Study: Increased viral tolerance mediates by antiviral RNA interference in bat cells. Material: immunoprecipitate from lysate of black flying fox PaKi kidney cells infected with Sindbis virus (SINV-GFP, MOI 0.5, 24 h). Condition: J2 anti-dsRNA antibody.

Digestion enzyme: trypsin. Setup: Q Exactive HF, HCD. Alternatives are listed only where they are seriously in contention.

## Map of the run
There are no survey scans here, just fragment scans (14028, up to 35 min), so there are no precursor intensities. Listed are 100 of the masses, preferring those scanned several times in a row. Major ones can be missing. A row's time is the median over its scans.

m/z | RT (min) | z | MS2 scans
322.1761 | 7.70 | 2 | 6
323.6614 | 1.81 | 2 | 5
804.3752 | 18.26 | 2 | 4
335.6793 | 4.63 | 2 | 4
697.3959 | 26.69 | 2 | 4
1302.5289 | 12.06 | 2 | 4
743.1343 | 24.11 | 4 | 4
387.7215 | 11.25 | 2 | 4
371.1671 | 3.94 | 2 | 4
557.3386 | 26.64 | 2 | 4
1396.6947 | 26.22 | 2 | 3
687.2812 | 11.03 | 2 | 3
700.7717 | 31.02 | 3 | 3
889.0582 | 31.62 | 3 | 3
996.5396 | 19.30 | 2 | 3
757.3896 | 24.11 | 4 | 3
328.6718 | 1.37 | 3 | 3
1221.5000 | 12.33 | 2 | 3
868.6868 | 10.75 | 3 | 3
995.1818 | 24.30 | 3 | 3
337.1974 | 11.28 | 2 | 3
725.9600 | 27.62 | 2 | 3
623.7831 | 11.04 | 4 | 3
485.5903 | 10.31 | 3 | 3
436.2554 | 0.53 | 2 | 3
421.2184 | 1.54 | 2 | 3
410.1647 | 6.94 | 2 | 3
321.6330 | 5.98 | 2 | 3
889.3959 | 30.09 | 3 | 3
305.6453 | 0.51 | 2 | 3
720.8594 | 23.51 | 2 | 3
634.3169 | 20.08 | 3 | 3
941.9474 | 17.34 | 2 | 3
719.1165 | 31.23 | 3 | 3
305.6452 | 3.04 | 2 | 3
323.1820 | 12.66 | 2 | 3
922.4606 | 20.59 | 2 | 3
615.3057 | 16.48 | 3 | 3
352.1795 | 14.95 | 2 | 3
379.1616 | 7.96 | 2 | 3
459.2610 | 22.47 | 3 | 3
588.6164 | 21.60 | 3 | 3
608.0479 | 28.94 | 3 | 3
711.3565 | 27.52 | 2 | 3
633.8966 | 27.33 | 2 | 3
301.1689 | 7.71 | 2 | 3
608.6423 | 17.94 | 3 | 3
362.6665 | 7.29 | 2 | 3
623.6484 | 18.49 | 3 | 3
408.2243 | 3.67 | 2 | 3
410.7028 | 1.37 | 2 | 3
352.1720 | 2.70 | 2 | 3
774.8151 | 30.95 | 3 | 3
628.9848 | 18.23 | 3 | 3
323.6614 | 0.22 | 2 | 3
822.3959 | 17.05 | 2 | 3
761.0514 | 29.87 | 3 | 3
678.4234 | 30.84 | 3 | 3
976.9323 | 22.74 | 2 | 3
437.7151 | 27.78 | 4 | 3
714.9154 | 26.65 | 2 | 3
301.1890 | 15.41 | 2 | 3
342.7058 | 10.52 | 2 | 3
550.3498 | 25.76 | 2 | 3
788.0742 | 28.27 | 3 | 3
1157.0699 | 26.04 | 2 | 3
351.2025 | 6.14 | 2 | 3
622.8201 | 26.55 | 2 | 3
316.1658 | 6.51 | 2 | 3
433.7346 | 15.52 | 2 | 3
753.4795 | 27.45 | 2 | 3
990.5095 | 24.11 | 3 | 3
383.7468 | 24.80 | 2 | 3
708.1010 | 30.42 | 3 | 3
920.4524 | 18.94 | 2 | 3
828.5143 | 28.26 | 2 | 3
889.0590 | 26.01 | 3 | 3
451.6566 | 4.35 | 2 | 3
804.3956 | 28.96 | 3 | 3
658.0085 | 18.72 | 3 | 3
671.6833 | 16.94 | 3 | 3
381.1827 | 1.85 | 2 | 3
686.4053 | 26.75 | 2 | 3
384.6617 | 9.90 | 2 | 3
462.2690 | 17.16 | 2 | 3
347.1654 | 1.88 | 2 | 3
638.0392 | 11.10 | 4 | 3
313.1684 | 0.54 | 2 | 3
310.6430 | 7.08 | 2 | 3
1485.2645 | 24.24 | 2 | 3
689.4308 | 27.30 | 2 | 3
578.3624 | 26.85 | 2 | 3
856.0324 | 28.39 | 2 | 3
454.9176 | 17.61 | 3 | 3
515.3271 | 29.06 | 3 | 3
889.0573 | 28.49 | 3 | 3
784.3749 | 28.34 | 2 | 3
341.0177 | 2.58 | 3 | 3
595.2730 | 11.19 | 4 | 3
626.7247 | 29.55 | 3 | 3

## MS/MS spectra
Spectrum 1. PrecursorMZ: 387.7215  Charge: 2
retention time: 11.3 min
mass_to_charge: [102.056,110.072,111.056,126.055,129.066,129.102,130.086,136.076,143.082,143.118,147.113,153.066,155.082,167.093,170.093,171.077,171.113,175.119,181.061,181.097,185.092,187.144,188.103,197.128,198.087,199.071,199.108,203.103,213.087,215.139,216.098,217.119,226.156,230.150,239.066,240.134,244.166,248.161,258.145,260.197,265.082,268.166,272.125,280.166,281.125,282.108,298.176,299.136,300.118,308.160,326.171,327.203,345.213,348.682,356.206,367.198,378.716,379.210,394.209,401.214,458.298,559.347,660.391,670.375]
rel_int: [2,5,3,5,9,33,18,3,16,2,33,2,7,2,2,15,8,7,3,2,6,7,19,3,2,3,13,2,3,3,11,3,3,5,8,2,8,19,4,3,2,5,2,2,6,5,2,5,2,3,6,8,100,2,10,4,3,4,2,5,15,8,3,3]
What each peak is: [(147.113, "y1 +K"), (248.161, "y2 +T"), (345.213, "y3 +P"), (458.298, "y4 +I"), (559.347, "y5 +T"), (660.391, "y6 +T"), (216.098, "b2 +NT"), (129.102, "y1-H2O"), (130.086, "y1-NH3"), (230.150, "y2-H2O"), (327.203, "y3-H2O"), (198.087, "b2-H2O"), (199.071, "b2-NH3"), (299.136, "b3-H2O"), (300.118, "b3-NH3"), (188.103, "a2"), (378.716, "parent-H2O^2"), (379.210, "parent-NH3^2"), (171.113, "int PT-CO"), (181.097, "int PT-H2O"), (185.092, "int TT-H2O"), (187.144, "int TI-CO"), (197.128, "int TI-H2O"), (199.108, "int PT"), (203.103, "int TT"), (215.139, "int TI")]
What it could be: {"NTTIPTK": "99%"}
From: Heat shock cognate 71 kDa protein (PAL_GLEAN10005014, L5JPT1)

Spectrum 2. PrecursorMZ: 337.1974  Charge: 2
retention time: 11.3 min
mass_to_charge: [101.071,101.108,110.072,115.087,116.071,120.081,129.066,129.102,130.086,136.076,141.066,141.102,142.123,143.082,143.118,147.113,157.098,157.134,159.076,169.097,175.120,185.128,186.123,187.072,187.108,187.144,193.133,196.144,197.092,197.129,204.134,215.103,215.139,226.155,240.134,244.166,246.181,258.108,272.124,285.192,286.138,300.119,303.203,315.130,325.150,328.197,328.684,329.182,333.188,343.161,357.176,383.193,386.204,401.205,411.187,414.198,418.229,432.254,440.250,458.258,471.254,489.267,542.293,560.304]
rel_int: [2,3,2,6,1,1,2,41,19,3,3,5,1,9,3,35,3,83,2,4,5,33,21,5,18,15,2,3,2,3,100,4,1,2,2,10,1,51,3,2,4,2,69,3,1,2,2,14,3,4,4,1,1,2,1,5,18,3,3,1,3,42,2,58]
What each peak is: [(147.113, "y1 +K"), (204.134, "y2 +G"), (303.203, "y3 +V"), (418.229, "y4 +D"), (489.267, "y5 +A"), (560.304, "y6 +A"), (185.128, "b2 +LA"), (129.102, "y1-H2O"), (130.086, "y1-NH3"), (186.123, "y2-H2O"), (187.108, "y2-NH3"), (285.192, "y3-H2O"), (401.205, "y4-NH3"), (471.254, "y5-H2O"), (542.293, "y6-H2O"), (157.134, "a2"), (328.684, "parent-NH3^2"), (115.087, "int AA-CO"), (143.082, "int AA"), (157.098, "int VG"), (159.076, "int AD-CO"), (187.072, "int AD"), (215.103, "int DV"), (258.108, "int AAD"), (272.124, "int DVG"), (286.138, "int ADV"), (343.161, "int ADVG"), (357.176, "int AADV"), (101.108, "imm. K")]
What it could be: {"LAADVGK": "99%"}
From: ADP/ATP translocase (PAL_GLEAN10003557, L5L761)

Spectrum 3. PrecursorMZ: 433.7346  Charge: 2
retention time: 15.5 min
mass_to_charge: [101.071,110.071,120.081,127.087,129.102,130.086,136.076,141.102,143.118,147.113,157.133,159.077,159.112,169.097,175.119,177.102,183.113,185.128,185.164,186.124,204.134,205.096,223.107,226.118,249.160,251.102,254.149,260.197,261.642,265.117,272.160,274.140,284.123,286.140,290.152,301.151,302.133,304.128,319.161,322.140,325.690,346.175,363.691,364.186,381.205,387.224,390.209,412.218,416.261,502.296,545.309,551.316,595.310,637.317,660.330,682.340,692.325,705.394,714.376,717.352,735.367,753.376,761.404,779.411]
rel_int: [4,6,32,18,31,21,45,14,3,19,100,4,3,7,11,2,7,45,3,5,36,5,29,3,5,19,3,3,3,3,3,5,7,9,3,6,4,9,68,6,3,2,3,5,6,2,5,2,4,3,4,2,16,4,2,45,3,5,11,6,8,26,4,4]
What each peak is: [(147.113, "y1 +K"), (319.161, "y2 +D(+57.02)"), (595.310, "y4 +YL"), (682.340, "y5 +S"), (753.376, "y6 +A"), (185.128, "b2 +LA"), (272.160, "b3 +S"), (129.102, "y1-H2O"), (130.086, "y1-NH3"), (301.151, "y2-H2O"), (302.133, "y2-NH3"), (735.367, "y6-H2O"), (254.149, "b3-H2O"), (157.133, "a2"), (159.077, "int AS"), (223.107, "int SY-CO"), (251.102, "int SY"), (286.140, "int LD(+57.02)"), (304.128, "int ASY-H2O"), (322.140, "int ASY"), (346.175, "int SYL-H2O"), (364.186, "int SYL"), (136.076, "imm. Y")]
What it could be: {"LASYLD(+57.02)K": "75%", "other": "25%"}
From: Keratin, type I cytoskeletal 10 (KRT10, P13645, Homo sapiens) (or a close relative), a common contaminant, if the peptide is right

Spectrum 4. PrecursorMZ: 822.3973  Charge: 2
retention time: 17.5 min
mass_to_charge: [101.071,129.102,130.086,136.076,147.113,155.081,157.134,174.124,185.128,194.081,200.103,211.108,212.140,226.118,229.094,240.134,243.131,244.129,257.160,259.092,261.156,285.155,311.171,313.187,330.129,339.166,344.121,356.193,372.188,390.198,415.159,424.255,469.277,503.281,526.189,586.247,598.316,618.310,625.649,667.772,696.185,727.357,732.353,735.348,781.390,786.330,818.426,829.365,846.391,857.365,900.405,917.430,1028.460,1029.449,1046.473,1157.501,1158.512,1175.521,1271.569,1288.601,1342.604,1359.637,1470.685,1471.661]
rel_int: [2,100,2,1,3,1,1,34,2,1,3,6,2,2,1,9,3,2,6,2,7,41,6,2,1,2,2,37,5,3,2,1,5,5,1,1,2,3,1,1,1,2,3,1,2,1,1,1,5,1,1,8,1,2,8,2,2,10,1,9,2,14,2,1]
What each peak is: [(147.113, "y1 +K"), (261.156, "y2 +N"), (390.198, "y3 +E"), (503.281, "y4 +L"), (618.310, "y5 +D"), (732.353, "y6 +N"), (846.391, "y7 +N"), (917.430, "y8 +A"), (1046.473, "y9 +E"), (1175.521, "y10 +E"), (1288.601, "y11 +L"), (1359.637, "y12 +A"), (285.155, "b2 +(+57.02)-VQ"), (356.193, "b3 +A"), (469.277, "b4 +L"), (598.316, "b5 +E"), (727.357, "b6 +E"), (130.086, "y1-NH3"), (244.129, "y2-NH3"), (372.188, "y3-H2O"), (829.365, "y7-NH3"), (900.405, "y8-NH3"), (1028.460, "y9-H2O"), (1029.449, "y9-NH3"), (1157.501, "y10-H2O"), (1271.569, "y11-NH3"), (1342.604, "y12-NH3"), (735.348, "y13-H2O^2"), (339.166, "b3-NH3"), (129.102, "a1"), (257.160, "a2"), (157.134, "int AL-CO"), (185.128, "int AL"), (200.103, "int QA"), (229.094, "int NN"), (259.092, "int EE"), (313.187, "int QAL"), (330.129, "int EEA"), (344.121, "int NND"), (415.159, "int ANND"), (101.071, "imm. Q"), (1158.512, "y10-H2O M+1")]
What it could be: {"(+57.02)-VQALEEANNDLENK": "75%", "other": "25%"}
From: Keratin, type I cytoskeletal 9 (KRT9, P35527, Homo sapiens) (or a close relative), a common contaminant, if the peptide is right

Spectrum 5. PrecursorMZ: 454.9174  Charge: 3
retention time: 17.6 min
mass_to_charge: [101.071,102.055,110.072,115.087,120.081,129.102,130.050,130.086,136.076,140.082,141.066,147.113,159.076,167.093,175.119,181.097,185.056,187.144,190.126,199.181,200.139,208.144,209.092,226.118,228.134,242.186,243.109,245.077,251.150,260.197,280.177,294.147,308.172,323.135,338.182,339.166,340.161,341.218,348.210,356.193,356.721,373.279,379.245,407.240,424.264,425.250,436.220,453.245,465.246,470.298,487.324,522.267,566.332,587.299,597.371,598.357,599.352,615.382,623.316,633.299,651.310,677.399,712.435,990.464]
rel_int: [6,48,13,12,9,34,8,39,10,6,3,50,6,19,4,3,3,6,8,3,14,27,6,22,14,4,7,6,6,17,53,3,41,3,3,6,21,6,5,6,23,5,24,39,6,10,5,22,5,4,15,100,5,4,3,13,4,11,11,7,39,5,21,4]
What each peak is: [(147.113, "y1 +K"), (260.197, "y2 +I"), (373.279, "y3 +L"), (187.144, "y3^2"), (487.324, "y4 +N"), (615.382, "y5 +Q"), (712.435, "y6 +P"), (356.721, "y6^2"), (308.172, "b2 +(+57.02)-HL"), (407.240, "b3 +V"), (522.267, "b4 +D"), (651.310, "b5 +E"), (990.464, "b8 +PQN"), (129.102, "y1-H2O"), (130.086, "y1-NH3"), (242.186, "y2-H2O"), (470.298, "y4-NH3"), (598.357, "y5-NH3"), (348.210, "y6-NH3^2"), (633.299, "b5-H2O"), (167.093, "a1"), (280.177, "a2"), (379.245, "a3"), (623.316, "a5"), (200.139, "int NL-CO"), (226.118, "int PQ"), (228.134, "int NL"), (243.109, "int QN"), (245.077, "int DE"), (340.161, "int PQN"), (341.218, "int NLI"), (356.193, "int QNL"), (453.245, "int PQNL"), (566.332, "int PQNLI"), (101.071, "imm. Q"), (102.055, "imm. E"), (110.072, "imm. H")]
What it could be: {"(+57.02)-HLVDEPQNLIK": "40%", "H(+57.02)LVDEPQNLIK": "30%", "other": "30%"}
From: Albumin (ALB, P02769, Bos taurus), a common contaminant, if the peptide is right

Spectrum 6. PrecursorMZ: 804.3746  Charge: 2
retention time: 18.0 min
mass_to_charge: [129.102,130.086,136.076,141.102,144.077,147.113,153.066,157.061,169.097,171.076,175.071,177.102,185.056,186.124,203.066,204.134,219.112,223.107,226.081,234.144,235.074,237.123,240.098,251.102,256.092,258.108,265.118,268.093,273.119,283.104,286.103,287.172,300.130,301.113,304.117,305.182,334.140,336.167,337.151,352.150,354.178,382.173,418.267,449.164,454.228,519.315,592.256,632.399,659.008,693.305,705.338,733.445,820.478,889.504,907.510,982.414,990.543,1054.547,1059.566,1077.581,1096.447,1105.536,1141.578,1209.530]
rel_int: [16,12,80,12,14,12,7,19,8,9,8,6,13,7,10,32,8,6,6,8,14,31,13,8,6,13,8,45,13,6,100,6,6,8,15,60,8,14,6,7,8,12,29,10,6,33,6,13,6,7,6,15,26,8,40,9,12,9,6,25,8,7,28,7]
What each peak is: [(519.315, "y5"), (632.399, "y6 +L"), (733.445, "y7 +T"), (820.478, "y8 +S"), (907.510, "y9 +S"), (1054.547, "y10 +M(+15.99)"), (1141.578, "y11 +S"), (203.066, "b2 +DS"), (304.117, "b3 +T"), (889.504, "y9-H2O"), (990.543, "y10-CH4SO"), (1077.581, "y11-CH4SO"), (185.056, "b2-H2O"), (286.103, "b3-H2O"), (449.164, "b4-H2O"), (175.071, "a2"), (223.107, "int YS-CO"), (235.074, "int SM(+15.99)"), (237.123, "int TY-CO"), (251.102, "int YS"), (265.118, "int TY"), (334.140, "int STY-H2O"), (352.150, "int STY"), (136.076, "imm. Y")]
What it could be: {"DSTYSM(+15.99)SSTLSLTKA": "99%"}

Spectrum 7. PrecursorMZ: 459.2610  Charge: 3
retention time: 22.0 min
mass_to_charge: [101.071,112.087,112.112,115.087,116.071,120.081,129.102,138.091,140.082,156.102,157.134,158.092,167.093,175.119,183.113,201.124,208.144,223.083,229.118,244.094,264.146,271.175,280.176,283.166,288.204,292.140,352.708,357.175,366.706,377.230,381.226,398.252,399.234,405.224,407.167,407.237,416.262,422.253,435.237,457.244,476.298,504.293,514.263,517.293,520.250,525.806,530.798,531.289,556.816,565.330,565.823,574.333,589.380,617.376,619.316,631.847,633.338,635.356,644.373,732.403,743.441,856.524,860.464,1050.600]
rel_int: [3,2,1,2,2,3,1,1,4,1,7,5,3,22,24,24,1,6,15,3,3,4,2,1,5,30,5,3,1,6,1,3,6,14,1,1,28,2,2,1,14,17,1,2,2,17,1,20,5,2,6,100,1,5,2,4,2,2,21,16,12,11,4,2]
What each peak is: [(175.119, "y1 +R"), (288.204, "y2 +L"), (416.262, "y3 +Q"), (531.289, "y4 +D"), (644.373, "y5 +L"), (743.441, "y6 +V"), (856.524, "y7 +L"), (1050.600, "y8 +H(+57.02)"), (525.806, "y8^2"), (574.333, "y9^2 +P"), (631.847, "y10^2 +D"), (229.118, "b2 +LD"), (520.250, "b4 +PH(+57.02)"), (633.338, "b5 +L"), (732.403, "b6 +V"), (366.706, "b6^2"), (158.092, "y1-NH3"), (271.175, "y2-NH3"), (398.252, "y3-H2O"), (399.234, "y3-NH3"), (514.263, "y4-NH3"), (517.293, "y8-NH3^2"), (565.330, "y9-H2O^2"), (565.823, "y9-NH3^2"), (201.124, "a2"), (244.094, "int DQ"), (264.146, "int PH(+57.02)-CO"), (292.140, "int PH(+57.02)"), (357.175, "int LDQ"), (405.224, "int PH(+57.02)L"), (407.167, "int DPH(+57.02)"), (407.237, "int H(+57.02)LV"), (504.293, "int PH(+57.02)LV"), (617.376, "int PH(+57.02)LVL"), (101.071, "imm. Q"), (112.087, "imm. R-NH3")]
What it could be: {"LDPH(+57.02)LVLDQLR": "90%"}
From: Myosin-9 (PAL_GLEAN10015410, L5KG11)

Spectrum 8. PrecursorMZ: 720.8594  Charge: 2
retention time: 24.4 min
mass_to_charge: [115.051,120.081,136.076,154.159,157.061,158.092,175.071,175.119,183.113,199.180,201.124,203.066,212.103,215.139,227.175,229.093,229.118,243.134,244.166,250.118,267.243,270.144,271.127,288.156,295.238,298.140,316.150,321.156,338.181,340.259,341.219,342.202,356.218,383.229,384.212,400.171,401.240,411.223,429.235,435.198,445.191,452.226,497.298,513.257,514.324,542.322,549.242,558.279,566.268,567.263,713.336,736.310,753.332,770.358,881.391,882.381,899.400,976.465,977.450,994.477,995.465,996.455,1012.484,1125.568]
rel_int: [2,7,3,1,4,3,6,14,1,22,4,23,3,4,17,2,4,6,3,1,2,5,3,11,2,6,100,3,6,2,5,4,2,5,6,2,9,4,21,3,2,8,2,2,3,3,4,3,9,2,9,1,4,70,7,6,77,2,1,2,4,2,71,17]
What each peak is: [(175.119, "y1 +R"), (338.181, "y2 +Y"), (452.226, "y3 +N"), (566.268, "y4 +N"), (713.336, "y5 +F"), (770.358, "y6 +G"), (899.400, "y7 +E"), (1012.484, "y8 +L"), (1125.568, "y9 +L"), (203.066, "b2 +SD"), (316.150, "b3 +L"), (429.235, "b4 +L"), (542.322, "b5 +L"), (158.092, "y1-NH3"), (321.156, "y2-NH3"), (435.198, "y3-NH3"), (549.242, "y4-NH3"), (753.332, "y6-NH3"), (881.391, "y7-H2O"), (882.381, "y7-NH3"), (994.477, "y8-H2O"), (995.465, "y8-NH3"), (298.140, "b3-H2O"), (411.223, "b4-H2O"), (175.071, "a2"), (288.156, "a3"), (401.240, "a4"), (514.324, "a5"), (199.180, "int LL-CO"), (201.124, "int DL-CO"), (215.139, "int LE-CO"), (227.175, "int LL"), (229.093, "int NN"), (229.118, "int DL"), (243.134, "int LE"), (340.259, "int LLL"), (342.202, "int DLL"), (356.218, "int LLE"), (120.081, "imm. F"), (136.076, "imm. Y")]
What it could be: {"SDLLLEGFNNYR": "99%"}
From: Myosin-10 (PAL_GLEAN10010236, L5JXR9)

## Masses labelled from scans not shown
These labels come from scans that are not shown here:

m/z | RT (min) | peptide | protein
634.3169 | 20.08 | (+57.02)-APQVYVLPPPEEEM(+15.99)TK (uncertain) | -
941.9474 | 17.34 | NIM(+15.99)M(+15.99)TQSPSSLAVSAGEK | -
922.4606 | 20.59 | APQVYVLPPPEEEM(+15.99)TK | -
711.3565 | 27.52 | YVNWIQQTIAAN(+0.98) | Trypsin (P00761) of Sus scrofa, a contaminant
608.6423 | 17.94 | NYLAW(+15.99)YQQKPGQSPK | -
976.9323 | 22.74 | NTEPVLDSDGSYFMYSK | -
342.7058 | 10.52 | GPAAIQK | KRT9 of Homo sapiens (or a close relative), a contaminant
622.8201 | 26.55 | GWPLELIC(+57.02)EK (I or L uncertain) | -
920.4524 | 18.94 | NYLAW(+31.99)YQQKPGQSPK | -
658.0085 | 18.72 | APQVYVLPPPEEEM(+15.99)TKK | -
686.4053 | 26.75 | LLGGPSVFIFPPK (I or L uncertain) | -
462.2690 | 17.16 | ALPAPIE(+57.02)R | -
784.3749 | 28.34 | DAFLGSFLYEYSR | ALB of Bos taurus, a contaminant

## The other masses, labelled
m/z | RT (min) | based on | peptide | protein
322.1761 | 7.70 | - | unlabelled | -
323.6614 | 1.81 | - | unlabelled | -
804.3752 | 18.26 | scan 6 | DSTYSM(+15.99)SSTLSLTKA | -
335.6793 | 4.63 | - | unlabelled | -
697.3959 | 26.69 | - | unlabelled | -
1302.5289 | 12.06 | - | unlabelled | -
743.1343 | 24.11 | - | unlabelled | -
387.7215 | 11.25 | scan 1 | NTTIPTK | Heat shock cognate 71 kDa protein (L5JPT1)
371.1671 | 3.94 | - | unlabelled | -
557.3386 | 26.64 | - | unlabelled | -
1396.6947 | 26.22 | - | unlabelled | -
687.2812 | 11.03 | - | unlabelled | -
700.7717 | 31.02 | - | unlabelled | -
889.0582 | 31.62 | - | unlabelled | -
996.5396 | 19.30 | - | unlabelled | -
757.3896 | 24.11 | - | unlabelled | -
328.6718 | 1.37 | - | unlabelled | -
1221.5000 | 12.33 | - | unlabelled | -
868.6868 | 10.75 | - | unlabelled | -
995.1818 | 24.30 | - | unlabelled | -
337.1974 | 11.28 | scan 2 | LAADVGK | ADP/ATP translocase (L5L761)
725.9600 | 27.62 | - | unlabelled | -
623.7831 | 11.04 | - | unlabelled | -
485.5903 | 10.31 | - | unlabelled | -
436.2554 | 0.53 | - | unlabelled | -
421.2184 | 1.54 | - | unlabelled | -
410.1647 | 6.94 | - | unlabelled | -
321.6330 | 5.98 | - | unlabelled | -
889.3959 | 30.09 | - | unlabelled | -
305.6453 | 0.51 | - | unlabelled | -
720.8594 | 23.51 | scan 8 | SDLLLEGFNNYR | Myosin-10 (L5JXR9)
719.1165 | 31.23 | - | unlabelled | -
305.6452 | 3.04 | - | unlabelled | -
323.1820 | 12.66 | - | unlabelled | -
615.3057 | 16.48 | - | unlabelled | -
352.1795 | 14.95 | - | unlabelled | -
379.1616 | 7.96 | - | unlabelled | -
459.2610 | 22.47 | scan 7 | LDPH(+57.02)LVLDQLR | Myosin-9 (L5KG11)
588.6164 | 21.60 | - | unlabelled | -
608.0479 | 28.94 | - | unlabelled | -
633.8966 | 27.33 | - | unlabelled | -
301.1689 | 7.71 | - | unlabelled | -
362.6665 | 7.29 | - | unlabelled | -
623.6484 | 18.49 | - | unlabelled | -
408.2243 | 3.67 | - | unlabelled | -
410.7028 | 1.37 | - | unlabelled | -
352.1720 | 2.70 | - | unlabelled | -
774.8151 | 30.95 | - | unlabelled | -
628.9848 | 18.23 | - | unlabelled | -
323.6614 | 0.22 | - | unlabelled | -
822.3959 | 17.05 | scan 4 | (+57.02)-VQALEEANNDLENK (uncertain) | KRT9 of Homo sapiens (or a close relative), a contaminant, if the peptide is right
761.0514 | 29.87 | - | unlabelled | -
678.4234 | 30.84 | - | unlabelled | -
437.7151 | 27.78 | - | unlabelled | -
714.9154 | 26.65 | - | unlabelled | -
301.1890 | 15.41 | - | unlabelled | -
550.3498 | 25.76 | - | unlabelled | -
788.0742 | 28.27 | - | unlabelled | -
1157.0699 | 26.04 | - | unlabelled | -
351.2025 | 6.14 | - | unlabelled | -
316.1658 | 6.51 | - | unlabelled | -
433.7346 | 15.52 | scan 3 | LASYLD(+57.02)K (uncertain) | KRT10 of Homo sapiens (or a close relative), a contaminant, if the peptide is right
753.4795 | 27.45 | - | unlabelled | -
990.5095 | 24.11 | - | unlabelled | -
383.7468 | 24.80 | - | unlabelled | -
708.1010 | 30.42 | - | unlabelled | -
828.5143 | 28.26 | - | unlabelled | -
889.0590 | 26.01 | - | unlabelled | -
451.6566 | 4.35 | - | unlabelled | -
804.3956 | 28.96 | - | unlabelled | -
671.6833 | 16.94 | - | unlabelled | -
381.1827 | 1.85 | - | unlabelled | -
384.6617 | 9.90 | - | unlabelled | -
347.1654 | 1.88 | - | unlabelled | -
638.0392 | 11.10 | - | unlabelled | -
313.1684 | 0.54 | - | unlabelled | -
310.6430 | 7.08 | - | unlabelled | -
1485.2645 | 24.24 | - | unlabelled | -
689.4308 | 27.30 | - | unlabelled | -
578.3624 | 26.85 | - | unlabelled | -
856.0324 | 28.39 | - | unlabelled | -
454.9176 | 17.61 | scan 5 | (+57.02)-HLVDEPQNLIK (only a guess) | ALB of Bos taurus, a contaminant, if the peptide is right
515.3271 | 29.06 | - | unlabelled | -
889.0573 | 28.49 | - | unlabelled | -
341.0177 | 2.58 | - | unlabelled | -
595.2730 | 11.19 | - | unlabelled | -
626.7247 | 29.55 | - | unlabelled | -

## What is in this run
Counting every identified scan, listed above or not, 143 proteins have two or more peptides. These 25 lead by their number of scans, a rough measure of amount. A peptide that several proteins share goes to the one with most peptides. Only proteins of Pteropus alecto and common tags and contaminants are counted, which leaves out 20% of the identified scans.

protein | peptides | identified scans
Myosin-9 (PAL_GLEAN10015410, L5KG11) | 159 | 449
Albumin (ALB, P02769, Bos taurus), a common contaminant | 80 | 228
Myosin-10 (PAL_GLEAN10010236, L5JXR9) | 89 | 133
Keratin, type II cytoskeletal 1 (KRT1, P04264, Homo sapiens), a common contaminant | 37 | 84
Actin, cytoplasmic 1 (PAL_GLEAN10018968, L5L2F8) | 31 | 79
Interleukin enhancer-binding factor 3 (PAL_GLEAN10002415, L5L332) | 36 | 71
Keratin, type I cytoskeletal 9 (KRT9, P35527, Homo sapiens), a common contaminant | 34 | 60
Keratin, type I cytoskeletal 10 (KRT10, P13645, Homo sapiens), a common contaminant | 34 | 60
Keratin, type II cytoskeletal 2 epidermal (KRT2, P35908, Homo sapiens), a common contaminant | 30 | 41
Double-stranded RNA-binding protein Staufen homolog 1 (PAL_GLEAN10024452, L5K0J5) | 29 | 40
Unconventional myosin-Ic (PAL_GLEAN10020002, L5JUE5) | 26 | 34
Immunoglobulin G-binding protein G (spg, P06654, Streptococcus sp.), a common contaminant | 15 | 31
Stress-70 protein, mitochondrial (PAL_GLEAN10016815, L5JU93) | 21 | 29
Trypsin (P00761, Sus scrofa), a common contaminant | 7 | 29
Keratin, type II cytoskeletal 5 (KRT5, P13647, Homo sapiens), a common contaminant | 20 | 25
Tubulin beta chain (PAL_GLEAN10001343, L5KK71) | 20 | 24
Myosin light polypeptide 6 (PAL_GLEAN10004814, L5KWS5) | 11 | 24
Interleukin enhancer-binding factor 2 (PAL_GLEAN10005487, L5JU44) | 13 | 23
Heat shock cognate 71 kDa protein (PAL_GLEAN10005014, L5JPT1) | 19 | 22
Myosin regulatory light polypeptide 9 (PAL_GLEAN10023190, L5K2Z4) | 9 | 22
RNA helicase (PAL_GLEAN10017683, L5KYW2) | 19 | 21
Scinderin (PAL_GLEAN10021783, L5KNQ4) | 17 | 21
Tubulin alpha chain (PAL_GLEAN10009987, L5KCA6) | 15 | 20
YLP motif-containing protein 1 (PAL_GLEAN10020653, L5JQL6) | 16 | 18
ADP/ATP translocase (PAL_GLEAN10003557, L5L761) | 13 | 17